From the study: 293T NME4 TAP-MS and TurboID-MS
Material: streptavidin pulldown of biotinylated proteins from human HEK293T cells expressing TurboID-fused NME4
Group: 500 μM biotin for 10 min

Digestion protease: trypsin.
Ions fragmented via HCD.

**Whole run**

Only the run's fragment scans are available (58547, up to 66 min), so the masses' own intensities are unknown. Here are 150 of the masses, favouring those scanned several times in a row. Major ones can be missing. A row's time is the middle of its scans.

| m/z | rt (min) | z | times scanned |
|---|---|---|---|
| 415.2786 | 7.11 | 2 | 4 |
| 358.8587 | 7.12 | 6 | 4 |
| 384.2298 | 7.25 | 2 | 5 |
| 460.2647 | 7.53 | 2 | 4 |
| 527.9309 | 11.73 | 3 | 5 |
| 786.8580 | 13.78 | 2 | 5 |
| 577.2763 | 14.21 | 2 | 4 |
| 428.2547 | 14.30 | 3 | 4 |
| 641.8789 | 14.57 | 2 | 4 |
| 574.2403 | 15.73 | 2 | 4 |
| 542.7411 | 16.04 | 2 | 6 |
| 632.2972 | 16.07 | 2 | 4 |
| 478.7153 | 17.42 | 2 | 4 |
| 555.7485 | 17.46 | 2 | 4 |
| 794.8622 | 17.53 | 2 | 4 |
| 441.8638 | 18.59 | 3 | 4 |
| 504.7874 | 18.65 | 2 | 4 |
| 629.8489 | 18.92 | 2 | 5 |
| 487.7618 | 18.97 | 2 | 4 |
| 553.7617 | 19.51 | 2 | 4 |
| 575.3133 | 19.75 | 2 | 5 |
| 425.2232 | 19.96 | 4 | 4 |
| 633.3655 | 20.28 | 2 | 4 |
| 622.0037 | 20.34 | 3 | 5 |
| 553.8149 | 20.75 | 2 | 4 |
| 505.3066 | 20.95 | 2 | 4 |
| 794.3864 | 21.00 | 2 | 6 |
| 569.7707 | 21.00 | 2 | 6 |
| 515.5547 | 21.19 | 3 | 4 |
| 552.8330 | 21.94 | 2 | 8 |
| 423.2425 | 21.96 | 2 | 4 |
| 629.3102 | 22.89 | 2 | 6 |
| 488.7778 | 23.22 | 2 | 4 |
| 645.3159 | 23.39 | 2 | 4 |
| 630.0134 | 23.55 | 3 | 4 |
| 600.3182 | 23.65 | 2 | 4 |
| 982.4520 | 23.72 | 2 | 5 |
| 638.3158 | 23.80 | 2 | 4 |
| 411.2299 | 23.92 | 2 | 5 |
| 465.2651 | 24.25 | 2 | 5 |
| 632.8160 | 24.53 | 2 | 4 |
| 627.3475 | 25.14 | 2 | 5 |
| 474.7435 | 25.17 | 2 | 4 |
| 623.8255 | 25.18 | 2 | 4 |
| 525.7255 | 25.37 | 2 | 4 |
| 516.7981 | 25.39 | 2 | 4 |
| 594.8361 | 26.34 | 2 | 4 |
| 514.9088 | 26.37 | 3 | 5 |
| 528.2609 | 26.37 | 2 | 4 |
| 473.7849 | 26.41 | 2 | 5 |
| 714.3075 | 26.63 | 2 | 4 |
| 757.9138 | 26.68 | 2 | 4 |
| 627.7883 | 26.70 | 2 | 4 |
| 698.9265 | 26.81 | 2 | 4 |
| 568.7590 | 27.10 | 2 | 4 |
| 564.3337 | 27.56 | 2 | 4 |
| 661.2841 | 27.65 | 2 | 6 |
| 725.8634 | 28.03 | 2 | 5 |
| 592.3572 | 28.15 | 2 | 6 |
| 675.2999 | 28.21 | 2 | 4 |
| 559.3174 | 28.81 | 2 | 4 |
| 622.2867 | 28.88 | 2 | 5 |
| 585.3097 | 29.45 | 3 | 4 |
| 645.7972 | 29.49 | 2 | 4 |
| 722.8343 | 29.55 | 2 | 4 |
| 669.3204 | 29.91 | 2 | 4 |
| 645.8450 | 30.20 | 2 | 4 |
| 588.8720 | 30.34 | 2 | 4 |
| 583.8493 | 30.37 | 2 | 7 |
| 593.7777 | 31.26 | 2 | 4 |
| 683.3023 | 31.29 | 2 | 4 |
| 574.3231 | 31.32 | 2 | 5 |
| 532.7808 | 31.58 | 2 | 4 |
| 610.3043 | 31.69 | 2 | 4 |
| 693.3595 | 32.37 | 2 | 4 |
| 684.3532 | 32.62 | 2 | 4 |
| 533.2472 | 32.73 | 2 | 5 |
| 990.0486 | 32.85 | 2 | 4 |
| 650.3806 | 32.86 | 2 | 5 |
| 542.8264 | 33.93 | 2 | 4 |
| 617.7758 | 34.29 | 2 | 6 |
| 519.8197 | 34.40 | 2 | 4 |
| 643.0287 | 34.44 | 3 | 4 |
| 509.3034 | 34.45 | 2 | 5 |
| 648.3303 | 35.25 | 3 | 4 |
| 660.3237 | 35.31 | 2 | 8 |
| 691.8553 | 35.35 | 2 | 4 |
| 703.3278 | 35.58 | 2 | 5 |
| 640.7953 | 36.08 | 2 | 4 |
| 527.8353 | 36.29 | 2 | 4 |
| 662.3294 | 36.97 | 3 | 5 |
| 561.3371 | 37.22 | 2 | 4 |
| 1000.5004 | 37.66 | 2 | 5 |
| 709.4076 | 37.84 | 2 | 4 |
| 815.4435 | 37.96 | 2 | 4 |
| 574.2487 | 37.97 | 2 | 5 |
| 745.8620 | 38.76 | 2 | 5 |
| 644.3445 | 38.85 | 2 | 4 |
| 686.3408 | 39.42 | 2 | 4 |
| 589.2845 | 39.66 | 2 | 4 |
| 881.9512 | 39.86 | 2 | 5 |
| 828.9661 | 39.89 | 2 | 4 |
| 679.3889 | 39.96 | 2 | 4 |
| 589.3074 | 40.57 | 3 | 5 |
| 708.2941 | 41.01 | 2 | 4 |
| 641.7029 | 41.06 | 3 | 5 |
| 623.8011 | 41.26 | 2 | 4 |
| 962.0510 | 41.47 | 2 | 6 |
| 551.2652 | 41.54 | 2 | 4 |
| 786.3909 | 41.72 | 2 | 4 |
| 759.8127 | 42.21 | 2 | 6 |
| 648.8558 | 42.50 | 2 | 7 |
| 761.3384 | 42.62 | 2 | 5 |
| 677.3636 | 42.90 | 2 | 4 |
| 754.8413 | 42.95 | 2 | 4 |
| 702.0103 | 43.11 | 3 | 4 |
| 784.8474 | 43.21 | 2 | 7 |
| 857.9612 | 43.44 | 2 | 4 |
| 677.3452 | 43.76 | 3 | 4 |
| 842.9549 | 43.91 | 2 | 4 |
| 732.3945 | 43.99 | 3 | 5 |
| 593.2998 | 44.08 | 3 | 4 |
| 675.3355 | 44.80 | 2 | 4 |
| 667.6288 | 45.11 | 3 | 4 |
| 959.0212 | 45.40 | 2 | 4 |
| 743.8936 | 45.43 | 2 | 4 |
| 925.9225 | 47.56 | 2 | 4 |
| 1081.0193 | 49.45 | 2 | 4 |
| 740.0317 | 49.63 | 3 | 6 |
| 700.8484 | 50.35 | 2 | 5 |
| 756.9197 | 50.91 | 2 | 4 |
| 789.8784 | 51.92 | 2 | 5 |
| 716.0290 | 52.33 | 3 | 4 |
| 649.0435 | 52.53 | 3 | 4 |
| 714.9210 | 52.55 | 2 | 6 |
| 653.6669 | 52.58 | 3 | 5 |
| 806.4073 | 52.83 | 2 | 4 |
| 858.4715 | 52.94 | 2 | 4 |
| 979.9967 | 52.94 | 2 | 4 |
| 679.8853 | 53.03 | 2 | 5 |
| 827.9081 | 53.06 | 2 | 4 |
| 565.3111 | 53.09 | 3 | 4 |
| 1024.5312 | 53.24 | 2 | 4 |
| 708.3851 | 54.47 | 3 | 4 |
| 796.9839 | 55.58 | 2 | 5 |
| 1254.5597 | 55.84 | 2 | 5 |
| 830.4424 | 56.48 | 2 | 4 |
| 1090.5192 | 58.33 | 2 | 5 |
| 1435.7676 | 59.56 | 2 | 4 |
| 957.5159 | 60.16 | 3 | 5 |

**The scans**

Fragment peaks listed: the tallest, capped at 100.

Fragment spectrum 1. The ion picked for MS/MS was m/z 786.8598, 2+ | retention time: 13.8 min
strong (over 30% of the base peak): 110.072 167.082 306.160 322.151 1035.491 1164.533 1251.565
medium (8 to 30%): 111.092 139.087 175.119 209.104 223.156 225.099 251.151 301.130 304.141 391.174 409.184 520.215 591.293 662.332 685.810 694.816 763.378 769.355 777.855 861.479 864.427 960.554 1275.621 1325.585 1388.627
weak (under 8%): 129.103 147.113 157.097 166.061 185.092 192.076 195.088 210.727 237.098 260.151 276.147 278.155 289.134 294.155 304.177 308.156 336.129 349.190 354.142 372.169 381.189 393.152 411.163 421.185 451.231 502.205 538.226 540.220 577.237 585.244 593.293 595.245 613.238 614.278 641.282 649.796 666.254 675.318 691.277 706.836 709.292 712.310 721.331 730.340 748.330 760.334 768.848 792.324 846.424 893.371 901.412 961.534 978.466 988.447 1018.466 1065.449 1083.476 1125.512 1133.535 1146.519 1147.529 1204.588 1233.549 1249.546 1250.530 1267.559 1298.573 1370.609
Fragment ions: 175.12 (y_1); 306.16 (y_2); 421.19 (y_3); 591.29 (y_5); 662.33 (y_6); 763.38 (y_7); 864.43 (y_8); 978.47 (y_9); 1035.49 (y_10); 1164.53 (y_11); 1251.57 (y_12); 1388.63 (y_13); 694.82 (y_13++); 730.34 (y_14++); 185.09 (b_2); 322.15 (b_3); 409.18 (b_4); 538.23 (b_5); 595.25 (b_6); 709.29 (b_7); 1267.56 (b_13); 289.13 (y_2-NH3); 1018.47 (y_10-NH3); 1146.52 (y_11-H2O); 1233.55 (y_12-H2O); 1370.61 (y_13-H2O); 685.81 (y_13-H2O++); 721.33 (y_14-H2O++); 167.08 (b_2-H2O); 304.14 (b_3-H2O); 391.17 (b_4-H2O); 577.24 (b_6-H2O); 691.28 (b_7-H2O); 792.32 (b_8-H2O); 893.37 (b_9-H2O); 1249.55 (b_13-H2O); 1250.53 (b_13-NH3); 157.10 (a_2); 294.16 (a_3); 381.19 (a_4); 777.86 (p-H2O++); 209.10 (AH internal); 225.10 (HS internal); 336.13 (HSE-H2O internal); 354.14 (HSE internal); 411.16 (HSEG internal); 110.07 (immonium H); 1147.53 (y_11-H2O M+1)
Sequence: (+42.01)-AAHSEGNTTAGLDMR [85%]

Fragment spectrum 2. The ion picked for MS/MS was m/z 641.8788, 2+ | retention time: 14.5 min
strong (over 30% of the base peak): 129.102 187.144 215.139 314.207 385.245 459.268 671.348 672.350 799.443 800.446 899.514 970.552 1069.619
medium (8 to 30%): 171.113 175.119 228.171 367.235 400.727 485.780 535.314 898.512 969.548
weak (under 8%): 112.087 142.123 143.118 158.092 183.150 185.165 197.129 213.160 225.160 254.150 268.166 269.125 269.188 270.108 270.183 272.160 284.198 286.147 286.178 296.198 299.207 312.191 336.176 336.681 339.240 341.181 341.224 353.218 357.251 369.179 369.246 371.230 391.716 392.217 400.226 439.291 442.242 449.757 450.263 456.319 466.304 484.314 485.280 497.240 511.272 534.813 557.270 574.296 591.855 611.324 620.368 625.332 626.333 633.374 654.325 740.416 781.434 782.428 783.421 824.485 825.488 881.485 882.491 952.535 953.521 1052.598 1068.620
Fragment ions: 175.12 (y_1); 459.27 (y_4); 574.30 (y_5); 671.35 (y_6); 336.18 (y_6++); 799.44 (y_7); 400.23 (y_7++); 898.51 (y_8); 449.76 (y_8++); 969.55 (y_9); 485.28 (y_9++); 1068.62 (y_10); 534.81 (y_10++); 215.14 (b_2); 314.21 (b_3); 385.25 (b_4); 484.31 (b_5); 824.49 (b_8); 158.09 (y_1-NH3); 442.24 (y_4-NH3); 557.27 (y_5-NH3); 654.33 (y_6-NH3); 781.43 (y_7-H2O); 391.72 (y_7-NH3++); 881.49 (y_8-NH3); 197.13 (b_2-H2O); 296.20 (b_3-H2O); 367.24 (b_4-H2O); 466.30 (b_5-H2O); 187.14 (a_2); 357.25 (a_4); 456.32 (a_5); 143.12 (VA-CO internal); 171.11 (VA internal); 185.17 (LV-CO internal); 213.16 (LV internal); 228.17 (VK internal); 270.11 (PDG internal); 270.18 (VAV internal); 284.20 (LVA internal); 299.21 (AVK internal); 341.18 (KPD internal); 369.18 (PDGV internal); 497.24 (PDGVQ internal); 112.09 (immonium R-NH3)
Sequence: TLVAVKPDGVQR [99%]

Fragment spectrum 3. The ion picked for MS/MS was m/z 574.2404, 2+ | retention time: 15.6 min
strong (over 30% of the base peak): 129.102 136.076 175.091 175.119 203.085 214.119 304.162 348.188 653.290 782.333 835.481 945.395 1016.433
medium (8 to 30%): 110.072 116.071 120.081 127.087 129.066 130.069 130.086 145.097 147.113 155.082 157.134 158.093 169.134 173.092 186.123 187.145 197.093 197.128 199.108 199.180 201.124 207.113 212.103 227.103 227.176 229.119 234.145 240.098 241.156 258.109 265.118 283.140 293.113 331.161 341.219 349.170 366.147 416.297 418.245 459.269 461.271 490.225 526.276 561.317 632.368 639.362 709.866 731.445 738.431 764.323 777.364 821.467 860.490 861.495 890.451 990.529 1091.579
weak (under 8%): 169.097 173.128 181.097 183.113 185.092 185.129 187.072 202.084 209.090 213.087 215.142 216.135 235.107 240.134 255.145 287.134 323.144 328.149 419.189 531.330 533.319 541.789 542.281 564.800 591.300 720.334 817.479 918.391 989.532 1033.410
Fragment ions: 175.12 (y_1); 304.16 (y_2); 419.19 (y_3); 490.23 (y_4); 653.29 (y_5); 782.33 (y_6); 945.40 (y_7); 1016.43 (y_8); 203.09 (b_2); 366.15 (b_3); 158.09 (y_1-NH3); 287.13 (y_2-NH3); 764.32 (y_6-H2O); 175.09 (a_2); 136.08 (immonium Y)
Sequence: MAYEYADER [99%]
Apparently also in the isolation window: EQLGEEIDSK [z=2] - 147.11 (y_1); 234.15 (y_2); 258.11 (b_2); 349.17 (y_3); 591.30 (y_5); 777.36 (y_7); 890.45 (y_8)

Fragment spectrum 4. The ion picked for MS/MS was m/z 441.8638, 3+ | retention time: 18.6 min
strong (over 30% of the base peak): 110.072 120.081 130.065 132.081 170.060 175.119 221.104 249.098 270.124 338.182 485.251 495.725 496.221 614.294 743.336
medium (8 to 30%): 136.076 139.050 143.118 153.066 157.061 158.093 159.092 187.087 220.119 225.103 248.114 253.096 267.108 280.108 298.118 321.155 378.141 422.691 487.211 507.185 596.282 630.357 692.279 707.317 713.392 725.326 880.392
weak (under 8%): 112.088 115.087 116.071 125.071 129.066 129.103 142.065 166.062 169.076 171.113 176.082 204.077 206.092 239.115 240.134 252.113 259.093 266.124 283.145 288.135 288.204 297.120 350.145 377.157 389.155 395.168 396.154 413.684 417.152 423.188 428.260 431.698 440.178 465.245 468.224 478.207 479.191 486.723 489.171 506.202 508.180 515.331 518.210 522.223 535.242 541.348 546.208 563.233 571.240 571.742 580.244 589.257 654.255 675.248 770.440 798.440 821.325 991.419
Fragment ions: 175.12 (y_1); 338.18 (y_2); 485.25 (y_3); 614.29 (y_4); 743.34 (y_5); 880.39 (y_6); 158.09 (y_1-NH3); 321.16 (y_2-NH3); 468.22 (y_3-NH3); 596.28 (y_4-H2O); 725.33 (y_5-H2O); 431.70 (y_6-H2O++); 991.42 (y_7-NH3); 495.73 (y_7-H2O++); 496.22 (y_7-NH3++); 589.26 (y_8-NH3++); 298.12 (b_2-H2O); 563.23 (b_4-H2O); 692.28 (b_5-H2O); 821.33 (b_6-H2O); 288.14 (a_2); 239.12 (HE-CO internal); 249.10 (HE-H2O internal); 259.09 (EE internal); 266.12 (QH internal); 267.11 (HE internal); 377.16 (QHE-H2O internal); 378.14 (HEE-H2O internal); 395.17 (QHE internal); 396.15 (HEE internal); 110.07 (immonium H); 112.09 (immonium R-NH3); 120.08 (immonium F); 136.08 (immonium Y); 159.09 (immonium W)
Sequence: EWQHEEFYR [99%]

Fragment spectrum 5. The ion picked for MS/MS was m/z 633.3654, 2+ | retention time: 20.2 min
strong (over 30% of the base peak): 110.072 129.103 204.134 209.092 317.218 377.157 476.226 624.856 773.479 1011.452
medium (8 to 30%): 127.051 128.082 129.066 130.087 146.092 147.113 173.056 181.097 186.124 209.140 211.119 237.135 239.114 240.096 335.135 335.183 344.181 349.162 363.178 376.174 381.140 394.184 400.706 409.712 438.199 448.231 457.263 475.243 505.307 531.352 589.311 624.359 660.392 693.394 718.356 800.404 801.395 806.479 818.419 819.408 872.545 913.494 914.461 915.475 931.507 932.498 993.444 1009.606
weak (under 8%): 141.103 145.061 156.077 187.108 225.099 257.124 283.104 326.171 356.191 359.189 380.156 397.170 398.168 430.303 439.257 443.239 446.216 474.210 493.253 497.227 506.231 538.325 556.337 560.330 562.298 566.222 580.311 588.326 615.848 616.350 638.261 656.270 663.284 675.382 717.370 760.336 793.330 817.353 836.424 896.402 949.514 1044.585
Fragment ions: 147.11 (y_1); 204.13 (y_2); 317.22 (y_3); 430.30 (y_4); 531.35 (y_5); 660.39 (y_6); 773.48 (y_7); 872.55 (y_8); 1009.61 (y_9); 505.31 (y_9++); 257.12 (b_2); 394.18 (b_3); 493.25 (b_4); 836.42 (b_7); 949.51 (b_8); 129.10 (y_1-H2O); 130.09 (y_1-NH3); 186.12 (y_2-H2O); 187.11 (y_2-NH3); 560.33 (y_10-H2O++); 239.11 (b_2-H2O); 240.10 (b_2-NH3); 376.17 (b_3-H2O); 377.16 (b_3-NH3); 475.24 (b_4-H2O); 476.23 (b_4-NH3); 588.33 (b_5-H2O); 589.31 (b_5-NH3); 717.37 (b_6-H2O); 718.36 (b_6-NH3); 359.19 (b_6-H2O++); 818.42 (b_7-H2O); 819.41 (b_7-NH3); 409.71 (b_7-H2O++); 931.51 (b_8-H2O); 1044.59 (b_9-H2O); 624.36 (p-H2O++); 624.86 (p-NH3++); 209.14 (HV-CO internal); 237.14 (HV internal); 326.17 (IET-H2O internal); 344.18 (IET internal); 110.07 (immonium H)
Sequence: QQHVIETLIGK [99%]
Apparently also in the isolation window: EPGDQGPAHPPGADMSHSL [z=3] - 356.19 (y_3); 760.34 (y_7); 817.35 (y_8); 1011.45 (y_10)

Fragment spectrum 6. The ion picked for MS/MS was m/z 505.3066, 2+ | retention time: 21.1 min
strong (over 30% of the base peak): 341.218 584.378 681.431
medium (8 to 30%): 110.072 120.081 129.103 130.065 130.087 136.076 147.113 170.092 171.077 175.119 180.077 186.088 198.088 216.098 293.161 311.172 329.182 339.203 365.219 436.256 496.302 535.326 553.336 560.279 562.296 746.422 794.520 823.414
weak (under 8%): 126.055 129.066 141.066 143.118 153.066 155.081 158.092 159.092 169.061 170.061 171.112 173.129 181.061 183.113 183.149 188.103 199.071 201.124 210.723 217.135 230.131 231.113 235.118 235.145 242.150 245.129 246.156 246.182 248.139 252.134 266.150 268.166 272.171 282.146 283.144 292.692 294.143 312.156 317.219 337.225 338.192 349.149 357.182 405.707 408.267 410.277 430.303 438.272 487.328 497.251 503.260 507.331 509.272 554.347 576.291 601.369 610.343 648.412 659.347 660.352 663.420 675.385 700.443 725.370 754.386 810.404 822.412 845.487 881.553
Fragment ions: 147.11 (y_1); 246.18 (y_2); 317.22 (y_3); 430.30 (y_4); 487.33 (y_5); 584.38 (y_6); 292.69 (y_6++); 681.43 (y_7); 341.22 (y_7++); 794.52 (y_8); 881.55 (y_9); 216.10 (b_2); 329.18 (b_3); 129.10 (y_1-H2O); 130.09 (y_1-NH3); 198.09 (b_2-H2O); 199.07 (b_2-NH3); 311.17 (b_3-H2O); 312.16 (b_3-NH3); 562.30 (b_6-H2O); 675.39 (b_7-H2O); 746.42 (b_8-H2O); 845.49 (b_9-H2O); 188.10 (a_2); 496.30 (p-H2O++); 143.12 (GL-CO internal); 155.08 (PG internal); 171.11 (GL internal); 173.13 (SL-CO internal); 183.11 (SL-H2O internal); 201.12 (SL internal); 242.15 (GLA internal); 252.13 (PPG internal); 268.17 (PGL internal); 339.20 (PGLA internal); 365.22 (LPPG internal); 436.26 (PPGLA internal); 438.27 (PGLAV internal); 535.33 (PPGLAV internal)
Sequence: QSLPPGLAVK [99%]

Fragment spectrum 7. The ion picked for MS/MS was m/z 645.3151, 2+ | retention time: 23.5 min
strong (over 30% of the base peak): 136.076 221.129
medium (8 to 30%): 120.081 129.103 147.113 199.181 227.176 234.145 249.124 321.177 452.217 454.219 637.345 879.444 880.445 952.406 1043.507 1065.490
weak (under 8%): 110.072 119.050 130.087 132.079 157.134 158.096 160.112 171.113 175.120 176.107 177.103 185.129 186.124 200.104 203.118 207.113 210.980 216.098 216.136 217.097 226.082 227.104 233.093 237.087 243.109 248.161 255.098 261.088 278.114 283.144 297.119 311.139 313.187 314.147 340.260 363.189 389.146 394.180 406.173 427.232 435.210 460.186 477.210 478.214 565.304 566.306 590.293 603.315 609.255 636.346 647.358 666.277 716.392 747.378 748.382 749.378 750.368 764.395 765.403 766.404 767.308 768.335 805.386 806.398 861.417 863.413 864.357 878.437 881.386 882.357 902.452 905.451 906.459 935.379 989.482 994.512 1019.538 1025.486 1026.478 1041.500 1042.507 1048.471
Fragment ions: 147.11 (y_1); 234.15 (y_2); 321.18 (y_3); 452.22 (y_4); 565.30 (y_5); 636.35 (y_6); 764.40 (y_7); 878.44 (y_8); 1041.50 (y_9); 249.12 (b_2); 129.10 (y_1-H2O); 130.09 (y_1-NH3); 216.14 (y_2-H2O); 747.38 (y_7-NH3); 861.42 (y_8-NH3); 394.18 (b_3-H2O); 221.13 (a_2); 157.13 (AI-CO internal); 185.13 (AI internal); 200.10 (QA internal); 243.11 (NQ internal); 278.11 (YN internal); 283.14 (FY-CO internal); 311.14 (FY internal); 313.19 (QAI internal); 314.15 (NQA internal); 406.17 (YNQ internal); 427.23 (NQAI internal); 477.21 (YNQA internal); 120.08 (immonium F); 136.08 (immonium Y)
Sequence: TFYNQAIMSSK [99%]

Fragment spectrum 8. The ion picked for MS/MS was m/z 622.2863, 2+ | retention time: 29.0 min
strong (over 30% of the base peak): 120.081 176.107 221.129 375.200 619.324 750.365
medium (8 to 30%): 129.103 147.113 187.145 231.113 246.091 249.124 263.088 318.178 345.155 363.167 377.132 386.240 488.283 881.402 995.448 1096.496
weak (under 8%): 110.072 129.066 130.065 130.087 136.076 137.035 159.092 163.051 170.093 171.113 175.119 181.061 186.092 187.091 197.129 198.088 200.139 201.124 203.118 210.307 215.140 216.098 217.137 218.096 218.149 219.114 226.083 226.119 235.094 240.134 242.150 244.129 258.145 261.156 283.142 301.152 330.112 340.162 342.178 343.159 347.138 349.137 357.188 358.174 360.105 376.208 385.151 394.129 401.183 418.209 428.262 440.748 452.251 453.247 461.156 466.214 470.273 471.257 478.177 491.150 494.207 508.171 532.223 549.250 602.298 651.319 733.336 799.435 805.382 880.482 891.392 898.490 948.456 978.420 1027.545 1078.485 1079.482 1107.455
Fragment ions: 147.11 (y_1); 261.16 (y_2); 318.18 (y_3); 375.20 (y_4); 488.28 (y_5); 619.32 (y_6); 750.37 (y_7); 881.40 (y_8); 995.45 (y_9); 1096.50 (y_10); 249.12 (b_2); 363.17 (b_3); 494.21 (b_4); 129.10 (y_1-H2O); 130.09 (y_1-NH3); 244.13 (y_2-NH3); 301.15 (y_3-NH3); 357.19 (y_4-H2O); 358.17 (y_4-NH3); 471.26 (y_5-NH3); 602.30 (y_6-NH3); 733.34 (y_7-NH3); 978.42 (y_9-NH3); 1078.49 (y_10-H2O); 231.11 (b_2-H2O); 345.16 (b_3-H2O); 221.13 (a_2); 466.21 (a_4); 171.11 (IG internal); 198.09 (TN-H2O internal); 216.10 (TN internal); 218.10 (NM-CO internal); 235.09 (MM-CO internal); 246.09 (NM internal); 263.09 (MM internal); 342.18 (IGGN internal); 347.14 (TNM internal); 377.13 (NMM internal); 394.13 (MMM internal); 478.18 (TNMM internal); 508.17 (NMMM internal); 120.08 (immonium F)
Sequence: FTNMMMIGGNK [99%]

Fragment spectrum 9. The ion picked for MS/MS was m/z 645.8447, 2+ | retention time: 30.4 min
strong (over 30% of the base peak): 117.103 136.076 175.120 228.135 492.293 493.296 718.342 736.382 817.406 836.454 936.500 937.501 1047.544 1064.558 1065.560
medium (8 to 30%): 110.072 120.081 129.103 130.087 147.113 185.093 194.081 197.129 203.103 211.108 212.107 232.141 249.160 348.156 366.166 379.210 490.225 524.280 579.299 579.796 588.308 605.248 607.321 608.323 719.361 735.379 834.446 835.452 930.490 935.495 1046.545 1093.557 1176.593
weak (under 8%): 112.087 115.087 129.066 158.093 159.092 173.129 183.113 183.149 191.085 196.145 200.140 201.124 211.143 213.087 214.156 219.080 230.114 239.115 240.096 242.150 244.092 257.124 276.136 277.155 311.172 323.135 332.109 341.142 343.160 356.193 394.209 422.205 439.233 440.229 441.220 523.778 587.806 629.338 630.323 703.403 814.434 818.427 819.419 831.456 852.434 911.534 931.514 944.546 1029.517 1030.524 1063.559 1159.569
Fragment ions: 175.12 (y_1); 232.14 (y_2); 379.21 (y_3); 492.29 (y_4); 607.32 (y_5); 735.38 (y_6); 834.45 (y_7); 935.50 (y_8); 1063.56 (y_9); 228.14 (b_2); 356.19 (b_3); 158.09 (y_1-NH3); 211.11 (b_2-NH3); 439.23 (b_4-H2O); 200.14 (a_2); 343.16 (VQD internal); 112.09 (immonium R-NH3); 120.08 (immonium F)
Sequence: VQQTVQDLFGR [99%]

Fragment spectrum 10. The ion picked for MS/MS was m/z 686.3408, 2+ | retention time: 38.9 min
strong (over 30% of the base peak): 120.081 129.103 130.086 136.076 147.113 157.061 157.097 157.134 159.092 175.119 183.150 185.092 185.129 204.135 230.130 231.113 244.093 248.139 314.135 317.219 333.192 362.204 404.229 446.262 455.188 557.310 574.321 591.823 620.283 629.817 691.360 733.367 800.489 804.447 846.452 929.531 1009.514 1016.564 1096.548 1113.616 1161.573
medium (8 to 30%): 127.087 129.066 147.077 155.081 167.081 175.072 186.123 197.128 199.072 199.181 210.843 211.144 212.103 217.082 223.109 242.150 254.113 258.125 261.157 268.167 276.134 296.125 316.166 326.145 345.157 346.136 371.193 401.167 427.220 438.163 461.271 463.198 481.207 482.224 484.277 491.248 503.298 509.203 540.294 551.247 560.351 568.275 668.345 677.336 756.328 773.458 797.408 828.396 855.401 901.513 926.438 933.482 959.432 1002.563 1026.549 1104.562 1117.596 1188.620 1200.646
Fragment ions: 175.12 (y_1); 620.28 (y_5); 733.37 (y_6); 846.45 (y_7); 1009.51 (y_8); 1096.55 (y_9); 276.13 (b_2); 258.13 (b_2-H2O); 345.16 (b_3-H2O); 346.14 (b_3-NH3); 509.20 (b_4-NH3); 248.14 (a_2); 677.34 (p-H2O++); 120.08 (immonium F); 136.08 (immonium Y)
Sequence: QFSYLIENMAR [99%]
Apparently also in the isolation window: LPGGNEIGMVAWK [z=2] - 147.11 (y_1); 211.14 (b_2); 268.17 (b_3); 333.19 (y_2); 404.23 (y_3); 503.30 (y_4); 568.28 (b_6); 691.36 (y_6); 804.45 (y_7); 933.48 (y_8); 1161.57 (y_11)

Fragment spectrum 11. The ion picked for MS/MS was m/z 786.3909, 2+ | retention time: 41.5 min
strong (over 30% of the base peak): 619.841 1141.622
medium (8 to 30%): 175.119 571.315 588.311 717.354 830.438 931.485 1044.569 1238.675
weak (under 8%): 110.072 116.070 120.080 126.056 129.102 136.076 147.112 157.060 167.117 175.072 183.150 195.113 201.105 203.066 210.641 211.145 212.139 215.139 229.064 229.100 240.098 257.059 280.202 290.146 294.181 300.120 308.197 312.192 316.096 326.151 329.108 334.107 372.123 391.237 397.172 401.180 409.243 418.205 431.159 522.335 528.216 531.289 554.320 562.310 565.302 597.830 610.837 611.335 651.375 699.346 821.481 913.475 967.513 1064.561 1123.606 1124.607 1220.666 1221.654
Fragment ions: 175.12 (y_1); 290.15 (y_2); 418.21 (y_3); 531.29 (y_4); 588.31 (y_5); 717.35 (y_6); 830.44 (y_7); 931.49 (y_8); 1044.57 (y_9); 1141.62 (y_10); 571.32 (y_10++); 1238.68 (y_11); 619.84 (y_11++); 203.07 (b_2); 334.11 (b_3); 431.16 (b_4); 528.22 (b_5); 401.18 (y_3-NH3); 699.35 (y_6-H2O); 913.48 (y_8-H2O); 1123.61 (y_10-H2O); 562.31 (y_10-H2O++); 1220.67 (y_11-H2O); 1221.65 (y_11-NH3); 610.84 (y_11-H2O++); 316.10 (b_3-H2O); 175.07 (a_2); 167.12 (PP-CO internal); 183.15 (PL-CO internal); 195.11 (PP internal); 201.11 (MP-CO internal); 211.15 (PL internal); 215.14 (LT internal); 229.10 (MP internal); 294.18 (PLT-H2O internal); 308.20 (PPL internal); 312.19 (PLT internal); 326.15 (MPP internal); 409.24 (PPLT internal); 554.32 (PLTLE internal); 651.38 (PPLTLE internal); 611.34 (y_11-H2O++ M+1); 1124.61 (y_10-H2O M+1)
Sequence: SDMPPLTLEGIQDR [99%]

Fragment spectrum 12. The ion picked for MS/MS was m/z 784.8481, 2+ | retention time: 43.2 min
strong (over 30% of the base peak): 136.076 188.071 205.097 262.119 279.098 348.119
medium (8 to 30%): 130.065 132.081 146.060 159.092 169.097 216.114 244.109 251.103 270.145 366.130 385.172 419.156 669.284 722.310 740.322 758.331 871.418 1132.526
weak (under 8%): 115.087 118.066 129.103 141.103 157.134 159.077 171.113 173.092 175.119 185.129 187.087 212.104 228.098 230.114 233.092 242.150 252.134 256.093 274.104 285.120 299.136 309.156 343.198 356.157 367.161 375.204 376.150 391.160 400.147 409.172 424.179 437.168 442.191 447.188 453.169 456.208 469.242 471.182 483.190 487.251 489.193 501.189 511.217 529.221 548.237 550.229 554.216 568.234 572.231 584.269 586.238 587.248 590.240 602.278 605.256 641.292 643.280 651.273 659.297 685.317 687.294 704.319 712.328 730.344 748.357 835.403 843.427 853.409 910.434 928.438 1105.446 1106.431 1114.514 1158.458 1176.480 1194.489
Fragment ions: 205.10 (y_1); 262.12 (y_2); 375.20 (y_3); 748.36 (y_8); 1132.53 (y_12); 279.10 (b_2); 366.13 (b_3); 437.17 (b_4); 605.26 (b_6); 1194.49 (b_13); 187.09 (y_1-H2O); 244.11 (y_2-H2O); 730.34 (y_8-H2O); 1114.51 (y_12-H2O); 348.12 (b_3-H2O); 419.16 (b_4-H2O); 587.25 (b_6-H2O); 1105.45 (b_12-H2O); 1176.48 (b_13-H2O); 251.10 (a_2); 409.17 (a_4); 141.10 (AP-CO internal); 157.13 (AL-CO internal); 159.08 (SA internal); 169.10 (AP internal); 171.11 (LG internal); 173.09 (AT internal); 185.13 (AL internal); 212.10 (GTA-H2O internal); 230.11 (GTA internal); 242.15 (ALG internal); 252.13 (PAT-H2O internal); 256.09 (DSA-H2O internal); 270.15 (PAT internal); 274.10 (DSA internal); 343.20 (GTAL internal); 385.17 (PATD internal); 442.19 (PATDG internal); 136.08 (immonium Y); 159.09 (immonium W)
Sequence: YDSAPATDGSGTALGW [99%]

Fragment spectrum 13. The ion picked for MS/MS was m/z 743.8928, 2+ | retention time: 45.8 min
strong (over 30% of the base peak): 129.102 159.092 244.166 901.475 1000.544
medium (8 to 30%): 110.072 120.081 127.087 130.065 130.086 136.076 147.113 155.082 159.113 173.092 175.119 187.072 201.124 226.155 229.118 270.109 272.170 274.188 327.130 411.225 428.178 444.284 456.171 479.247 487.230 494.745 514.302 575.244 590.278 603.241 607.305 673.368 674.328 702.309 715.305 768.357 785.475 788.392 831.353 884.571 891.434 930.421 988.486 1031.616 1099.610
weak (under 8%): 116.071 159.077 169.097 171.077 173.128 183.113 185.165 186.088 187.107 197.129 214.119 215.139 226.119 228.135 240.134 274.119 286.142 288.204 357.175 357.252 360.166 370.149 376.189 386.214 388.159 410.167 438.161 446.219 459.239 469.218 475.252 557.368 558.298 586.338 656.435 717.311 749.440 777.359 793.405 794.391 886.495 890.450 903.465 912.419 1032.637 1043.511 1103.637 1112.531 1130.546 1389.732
Fragment ions: 175.12 (y_1); 272.17 (y_2); 386.21 (y_3); 586.34 (y_5); 673.37 (y_6); 788.39 (y_7); 901.48 (y_8); 1000.54 (y_9); 1099.61 (y_10); 388.16 (b_4); 487.23 (b_5); 988.49 (b_10); 370.15 (b_4-H2O); 469.22 (b_5-H2O); 360.17 (a_4); 459.24 (a_5); 159.09 (immonium W)
Sequence: GGSWVVIDSSINPR [90%]
Apparently also in the isolation window: PGDGEFVEVISLPK [z=2] - 147.11 (y_1); 155.08 (b_2); 244.17 (y_2); 270.11 (b_3); 327.13 (b_4); 357.25 (y_3); 444.28 (y_4); 456.17 (b_5); 557.37 (y_5); 603.24 (b_6); 656.44 (y_6); 702.31 (b_7); 785.48 (y_7); 831.35 (b_8); 930.42 (b_9); 1031.62 (y_9); 1043.51 (b_10); 1389.73 (y_13)

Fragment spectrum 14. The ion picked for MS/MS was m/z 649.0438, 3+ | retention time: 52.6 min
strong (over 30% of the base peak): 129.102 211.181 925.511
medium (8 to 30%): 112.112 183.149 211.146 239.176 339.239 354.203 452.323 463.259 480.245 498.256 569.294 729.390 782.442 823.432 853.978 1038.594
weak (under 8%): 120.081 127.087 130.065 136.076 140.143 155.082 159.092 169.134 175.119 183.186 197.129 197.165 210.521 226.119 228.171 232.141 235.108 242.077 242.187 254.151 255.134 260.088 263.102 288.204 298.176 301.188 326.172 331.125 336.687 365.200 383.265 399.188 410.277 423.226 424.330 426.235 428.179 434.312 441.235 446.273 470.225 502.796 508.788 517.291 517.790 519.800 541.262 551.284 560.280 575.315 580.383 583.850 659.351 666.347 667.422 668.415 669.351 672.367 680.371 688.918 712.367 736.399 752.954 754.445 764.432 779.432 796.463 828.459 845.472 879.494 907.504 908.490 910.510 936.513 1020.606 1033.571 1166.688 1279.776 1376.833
Fragment ions: 175.12 (y_1); 232.14 (y_2); 446.27 (y_4); 575.32 (y_5); 672.37 (y_6); 336.69 (y_6++); 729.39 (y_7); 365.20 (y_7++); 828.46 (y_8); 925.51 (y_9); 463.26 (y_9++); 1038.59 (y_10); 519.80 (y_10++); 1166.69 (y_11); 583.85 (y_11++); 1279.78 (y_12); 1376.83 (y_13); 688.92 (y_13++); 752.95 (y_15++); 796.46 (y_16++); 853.98 (y_17++); 910.51 (y_18++); 239.18 (b_2); 354.20 (b_3); 441.24 (b_4); 498.26 (b_5); 569.29 (b_6); 666.35 (b_7); 779.43 (b_8); 1020.61 (b_10); 712.37 (y_7-NH3); 907.50 (y_9-H2O); 908.49 (y_9-NH3); 423.23 (b_4-H2O); 480.25 (b_5-H2O); 551.28 (b_6-H2O); 211.18 (a_2); 127.09 (GP-CO internal); 155.08 (GP internal); 169.13 (PV-CO internal); 183.15 (PI-CO internal); 197.13 (PV internal); 211.15 (PI internal); 226.12 (GAP internal); 242.08 (DSG-H2O internal); 242.19 (IK internal); 254.15 (PVG internal); 260.09 (DSG internal); 331.13 (DSGA internal); 339.24 (PIK internal); 410.28 (APIK internal); 452.32 (PIKI internal)
Sequence: (+26.02)-VLDSGAPIKIPVGPETLGR [85%]

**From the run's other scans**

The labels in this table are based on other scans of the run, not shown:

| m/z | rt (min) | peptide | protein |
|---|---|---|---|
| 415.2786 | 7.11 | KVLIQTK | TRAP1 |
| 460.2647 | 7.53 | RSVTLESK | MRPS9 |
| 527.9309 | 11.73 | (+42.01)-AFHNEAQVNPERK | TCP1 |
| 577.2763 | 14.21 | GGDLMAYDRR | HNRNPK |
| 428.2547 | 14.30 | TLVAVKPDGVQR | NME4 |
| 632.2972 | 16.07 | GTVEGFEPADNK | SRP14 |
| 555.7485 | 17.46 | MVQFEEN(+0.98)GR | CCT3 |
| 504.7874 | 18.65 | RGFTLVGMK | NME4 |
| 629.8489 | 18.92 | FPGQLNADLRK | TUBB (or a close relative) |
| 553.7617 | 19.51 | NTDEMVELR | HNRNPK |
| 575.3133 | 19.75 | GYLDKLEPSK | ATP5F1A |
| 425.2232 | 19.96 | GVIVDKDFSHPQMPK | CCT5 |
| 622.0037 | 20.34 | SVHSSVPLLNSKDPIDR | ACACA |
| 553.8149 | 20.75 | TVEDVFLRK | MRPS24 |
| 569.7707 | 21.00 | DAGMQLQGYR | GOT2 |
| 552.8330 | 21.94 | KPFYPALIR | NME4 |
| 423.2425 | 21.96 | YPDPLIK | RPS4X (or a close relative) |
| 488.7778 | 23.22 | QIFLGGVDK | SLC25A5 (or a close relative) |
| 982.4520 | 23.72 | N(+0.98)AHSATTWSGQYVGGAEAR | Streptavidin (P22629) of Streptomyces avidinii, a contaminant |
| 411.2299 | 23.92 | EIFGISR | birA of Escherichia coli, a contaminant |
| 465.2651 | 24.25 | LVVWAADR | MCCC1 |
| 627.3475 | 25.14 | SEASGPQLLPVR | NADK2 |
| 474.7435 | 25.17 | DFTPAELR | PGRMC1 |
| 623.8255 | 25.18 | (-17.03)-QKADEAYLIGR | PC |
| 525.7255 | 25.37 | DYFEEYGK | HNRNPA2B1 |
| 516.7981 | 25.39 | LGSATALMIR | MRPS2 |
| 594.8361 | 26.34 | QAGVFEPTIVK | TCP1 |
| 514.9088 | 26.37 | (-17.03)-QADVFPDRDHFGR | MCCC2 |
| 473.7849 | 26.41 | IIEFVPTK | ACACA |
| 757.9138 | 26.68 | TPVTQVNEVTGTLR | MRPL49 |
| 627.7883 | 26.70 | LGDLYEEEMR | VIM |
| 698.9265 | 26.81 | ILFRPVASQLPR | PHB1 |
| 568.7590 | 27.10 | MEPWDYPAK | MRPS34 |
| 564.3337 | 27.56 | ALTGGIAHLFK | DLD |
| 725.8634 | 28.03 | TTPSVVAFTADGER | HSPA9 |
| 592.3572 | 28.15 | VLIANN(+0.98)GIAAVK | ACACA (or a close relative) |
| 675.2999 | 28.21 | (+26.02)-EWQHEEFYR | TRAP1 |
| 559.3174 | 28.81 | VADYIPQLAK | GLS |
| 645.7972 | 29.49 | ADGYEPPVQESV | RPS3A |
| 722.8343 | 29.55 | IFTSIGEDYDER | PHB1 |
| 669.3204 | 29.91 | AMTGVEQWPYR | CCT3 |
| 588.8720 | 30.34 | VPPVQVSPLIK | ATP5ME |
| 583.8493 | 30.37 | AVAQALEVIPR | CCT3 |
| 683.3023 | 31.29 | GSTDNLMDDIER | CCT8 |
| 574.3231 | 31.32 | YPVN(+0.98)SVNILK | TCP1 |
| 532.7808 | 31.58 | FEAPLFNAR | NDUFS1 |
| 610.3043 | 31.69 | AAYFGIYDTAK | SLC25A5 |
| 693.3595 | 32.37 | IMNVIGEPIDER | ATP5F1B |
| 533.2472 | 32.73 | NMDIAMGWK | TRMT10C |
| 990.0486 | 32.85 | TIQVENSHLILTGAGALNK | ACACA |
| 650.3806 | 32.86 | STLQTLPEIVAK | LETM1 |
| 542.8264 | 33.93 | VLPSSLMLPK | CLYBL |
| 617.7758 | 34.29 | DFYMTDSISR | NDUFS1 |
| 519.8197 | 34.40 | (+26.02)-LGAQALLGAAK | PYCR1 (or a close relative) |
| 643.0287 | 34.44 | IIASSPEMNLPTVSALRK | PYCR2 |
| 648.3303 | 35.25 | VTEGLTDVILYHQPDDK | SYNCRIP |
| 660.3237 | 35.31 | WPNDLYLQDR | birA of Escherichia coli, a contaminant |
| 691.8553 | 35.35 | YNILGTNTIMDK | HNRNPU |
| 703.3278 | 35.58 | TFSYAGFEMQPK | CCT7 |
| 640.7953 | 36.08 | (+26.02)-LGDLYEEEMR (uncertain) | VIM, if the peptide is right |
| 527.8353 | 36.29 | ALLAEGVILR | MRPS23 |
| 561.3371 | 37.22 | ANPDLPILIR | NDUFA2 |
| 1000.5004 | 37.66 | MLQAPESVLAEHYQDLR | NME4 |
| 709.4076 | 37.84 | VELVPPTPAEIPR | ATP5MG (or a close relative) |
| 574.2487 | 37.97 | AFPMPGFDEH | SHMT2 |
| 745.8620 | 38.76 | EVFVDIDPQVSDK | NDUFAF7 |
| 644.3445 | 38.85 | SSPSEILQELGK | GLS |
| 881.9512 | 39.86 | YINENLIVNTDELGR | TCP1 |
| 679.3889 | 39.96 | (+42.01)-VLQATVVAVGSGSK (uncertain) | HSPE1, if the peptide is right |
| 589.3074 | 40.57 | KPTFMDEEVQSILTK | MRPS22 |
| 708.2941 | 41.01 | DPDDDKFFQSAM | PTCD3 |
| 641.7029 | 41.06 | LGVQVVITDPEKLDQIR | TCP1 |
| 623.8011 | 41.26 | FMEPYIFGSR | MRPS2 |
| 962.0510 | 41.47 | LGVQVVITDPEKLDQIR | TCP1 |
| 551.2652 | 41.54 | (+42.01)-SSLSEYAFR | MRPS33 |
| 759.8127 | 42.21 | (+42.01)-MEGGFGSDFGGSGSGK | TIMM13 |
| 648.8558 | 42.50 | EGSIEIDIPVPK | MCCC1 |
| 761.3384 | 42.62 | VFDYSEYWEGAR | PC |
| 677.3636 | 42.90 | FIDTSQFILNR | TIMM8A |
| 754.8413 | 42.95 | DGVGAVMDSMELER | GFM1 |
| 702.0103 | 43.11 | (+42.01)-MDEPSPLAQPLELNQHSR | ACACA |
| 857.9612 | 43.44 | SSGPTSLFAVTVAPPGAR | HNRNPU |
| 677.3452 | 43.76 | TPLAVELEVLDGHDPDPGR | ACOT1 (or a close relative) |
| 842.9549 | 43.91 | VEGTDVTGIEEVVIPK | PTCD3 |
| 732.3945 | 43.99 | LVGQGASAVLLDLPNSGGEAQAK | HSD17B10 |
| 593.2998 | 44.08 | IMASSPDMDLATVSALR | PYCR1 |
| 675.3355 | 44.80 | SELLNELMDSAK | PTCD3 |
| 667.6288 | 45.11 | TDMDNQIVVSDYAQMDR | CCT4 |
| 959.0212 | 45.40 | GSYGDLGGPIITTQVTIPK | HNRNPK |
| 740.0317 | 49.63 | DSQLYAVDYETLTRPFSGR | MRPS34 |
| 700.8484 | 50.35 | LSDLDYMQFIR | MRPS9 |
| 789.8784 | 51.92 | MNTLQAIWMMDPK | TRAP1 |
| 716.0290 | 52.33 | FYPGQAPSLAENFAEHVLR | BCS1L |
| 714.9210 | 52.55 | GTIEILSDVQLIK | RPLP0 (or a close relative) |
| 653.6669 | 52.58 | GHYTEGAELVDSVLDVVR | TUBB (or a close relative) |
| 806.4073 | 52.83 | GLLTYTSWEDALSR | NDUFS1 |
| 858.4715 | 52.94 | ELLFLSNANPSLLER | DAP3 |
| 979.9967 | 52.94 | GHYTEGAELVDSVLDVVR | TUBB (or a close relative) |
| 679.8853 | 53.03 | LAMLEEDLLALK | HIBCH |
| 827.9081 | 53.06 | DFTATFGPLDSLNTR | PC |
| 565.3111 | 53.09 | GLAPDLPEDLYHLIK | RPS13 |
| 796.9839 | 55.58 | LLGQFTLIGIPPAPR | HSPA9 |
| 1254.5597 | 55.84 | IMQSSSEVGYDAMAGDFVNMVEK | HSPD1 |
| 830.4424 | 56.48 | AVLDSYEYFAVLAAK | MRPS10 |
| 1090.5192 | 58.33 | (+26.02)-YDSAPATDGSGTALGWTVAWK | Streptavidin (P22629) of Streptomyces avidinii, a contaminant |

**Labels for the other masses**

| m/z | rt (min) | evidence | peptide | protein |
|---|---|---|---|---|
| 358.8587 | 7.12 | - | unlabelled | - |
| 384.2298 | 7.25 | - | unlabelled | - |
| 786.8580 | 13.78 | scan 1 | (+42.01)-AAHSEGNTTAGLDMR | CCT2 |
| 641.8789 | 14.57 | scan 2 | TLVAVKPDGVQR | NME4 |
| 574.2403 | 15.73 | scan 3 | MAYEYADER | MRPS14 |
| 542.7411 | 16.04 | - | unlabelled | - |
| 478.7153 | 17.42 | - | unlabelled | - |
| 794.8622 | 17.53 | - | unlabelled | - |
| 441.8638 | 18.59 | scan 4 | EWQHEEFYR | TRAP1 |
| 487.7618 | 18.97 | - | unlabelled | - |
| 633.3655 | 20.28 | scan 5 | QQHVIETLIGK | CCT5 |
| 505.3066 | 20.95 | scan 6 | QSLPPGLAVK | RPL38 |
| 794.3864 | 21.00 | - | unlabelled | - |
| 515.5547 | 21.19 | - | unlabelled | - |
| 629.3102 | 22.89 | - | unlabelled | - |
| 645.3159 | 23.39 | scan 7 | TFYNQAIMSSK | MCCC2 |
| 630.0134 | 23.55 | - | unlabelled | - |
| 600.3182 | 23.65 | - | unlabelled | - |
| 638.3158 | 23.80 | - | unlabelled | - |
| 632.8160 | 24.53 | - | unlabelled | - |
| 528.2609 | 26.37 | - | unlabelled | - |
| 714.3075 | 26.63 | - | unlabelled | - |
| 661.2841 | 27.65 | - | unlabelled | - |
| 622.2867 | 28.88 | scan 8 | FTNMMMIGGNK | MRPS7 |
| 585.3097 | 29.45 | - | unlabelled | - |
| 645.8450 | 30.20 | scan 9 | VQQTVQDLFGR | HSPA9 |
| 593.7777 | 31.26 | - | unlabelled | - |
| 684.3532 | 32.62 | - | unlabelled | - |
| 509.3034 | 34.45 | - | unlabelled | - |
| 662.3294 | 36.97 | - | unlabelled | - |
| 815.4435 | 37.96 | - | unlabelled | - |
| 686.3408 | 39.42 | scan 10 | QFSYLIENMAR | MRPS2 |
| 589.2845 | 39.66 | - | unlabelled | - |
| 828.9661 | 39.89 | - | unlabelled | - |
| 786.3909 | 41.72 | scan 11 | SDMPPLTLEGIQDR | NDUFAB1 |
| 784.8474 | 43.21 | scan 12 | YDSAPATDGSGTALGW | Streptavidin (P22629) of Streptomyces avidinii, a contaminant |
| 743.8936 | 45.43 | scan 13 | GGSWVVIDSSINPR | ACACA |
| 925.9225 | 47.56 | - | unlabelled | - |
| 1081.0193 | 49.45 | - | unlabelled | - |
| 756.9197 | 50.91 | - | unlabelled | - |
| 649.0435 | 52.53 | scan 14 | (+26.02)-VLDSGAPIKIPVGPETLGR | ATP5F1B |
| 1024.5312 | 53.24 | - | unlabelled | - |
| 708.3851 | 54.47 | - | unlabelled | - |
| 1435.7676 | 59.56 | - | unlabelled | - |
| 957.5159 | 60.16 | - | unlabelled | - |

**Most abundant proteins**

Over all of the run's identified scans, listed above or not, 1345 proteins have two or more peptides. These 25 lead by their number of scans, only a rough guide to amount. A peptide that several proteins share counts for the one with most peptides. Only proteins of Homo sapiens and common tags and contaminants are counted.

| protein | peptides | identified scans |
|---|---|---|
| Streptavidin (P22629, Streptomyces avidinii), a common contaminant | 36 | 1279 |
| Acetyl-CoA carboxylase 1 (ACACA, Q13085) | 116 | 498 |
| Nucleoside diphosphate kinase, mitochondrial (NME4, O00746) | 33 | 460 |
| T-complex protein 1 subunit beta (CCT2, P78371) | 39 | 310 |
| Heat shock protein 75 kDa, mitochondrial (TRAP1, Q12931) | 44 | 293 |
| T-complex protein 1 subunit theta (CCT8, P50990) | 49 | 282 |
| T-complex protein 1 subunit alpha (TCP1, P17987) | 35 | 268 |
| Stress-70 protein, mitochondrial (HSPA9, P38646) | 46 | 263 |
| T-complex protein 1 subunit gamma (CCT3, P49368) | 44 | 224 |
| T-complex protein 1 subunit zeta (CCT6A, P40227) | 28 | 216 |
| T-complex protein 1 subunit eta (CCT7, Q99832) | 28 | 211 |
| 60 kDa heat shock protein, mitochondrial (HSPD1, P10809) | 38 | 205 |
| Serine hydroxymethyltransferase, mitochondrial (SHMT2, P34897) | 25 | 188 |
| T-complex protein 1 subunit epsilon (CCT5, P48643) | 37 | 175 |
| T-complex protein 1 subunit delta (CCT4, P50991) | 28 | 161 |
| ATP synthase F(1) complex subunit beta, mitochondrial (ATP5F1B, P06576) | 30 | 143 |
| 10 kDa heat shock protein, mitochondrial (HSPE1, P61604) | 14 | 143 |
| Bifunctional ligase/repressor BirA (birA, P06709, Escherichia coli), a common contaminant | 22 | 135 |
| NADH-ubiquinone oxidoreductase 75 kDa subunit, mitochondrial (NDUFS1, P28331) | 32 | 122 |
| Methylcrotonoyl-CoA carboxylase subunit alpha, mitochondrial (MCCC1, Q96RQ3) | 25 | 122 |
| Small ribosomal subunit protein mS22 (MRPS22, P82650) | 25 | 110 |
| ATP synthase F(1) complex subunit alpha, mitochondrial (ATP5F1A, P25705) | 25 | 109 |
| Methylcrotonoyl-CoA carboxylase beta chain, mitochondrial (MCCC2, Q9HCC0) | 22 | 106 |
| Small ribosomal subunit protein mS39 (PTCD3, Q96EY7) | 25 | 105 |
| 3-hydroxyacyl-CoA dehydrogenase type-2 (HSD17B10, Q99714) | 15 | 104 |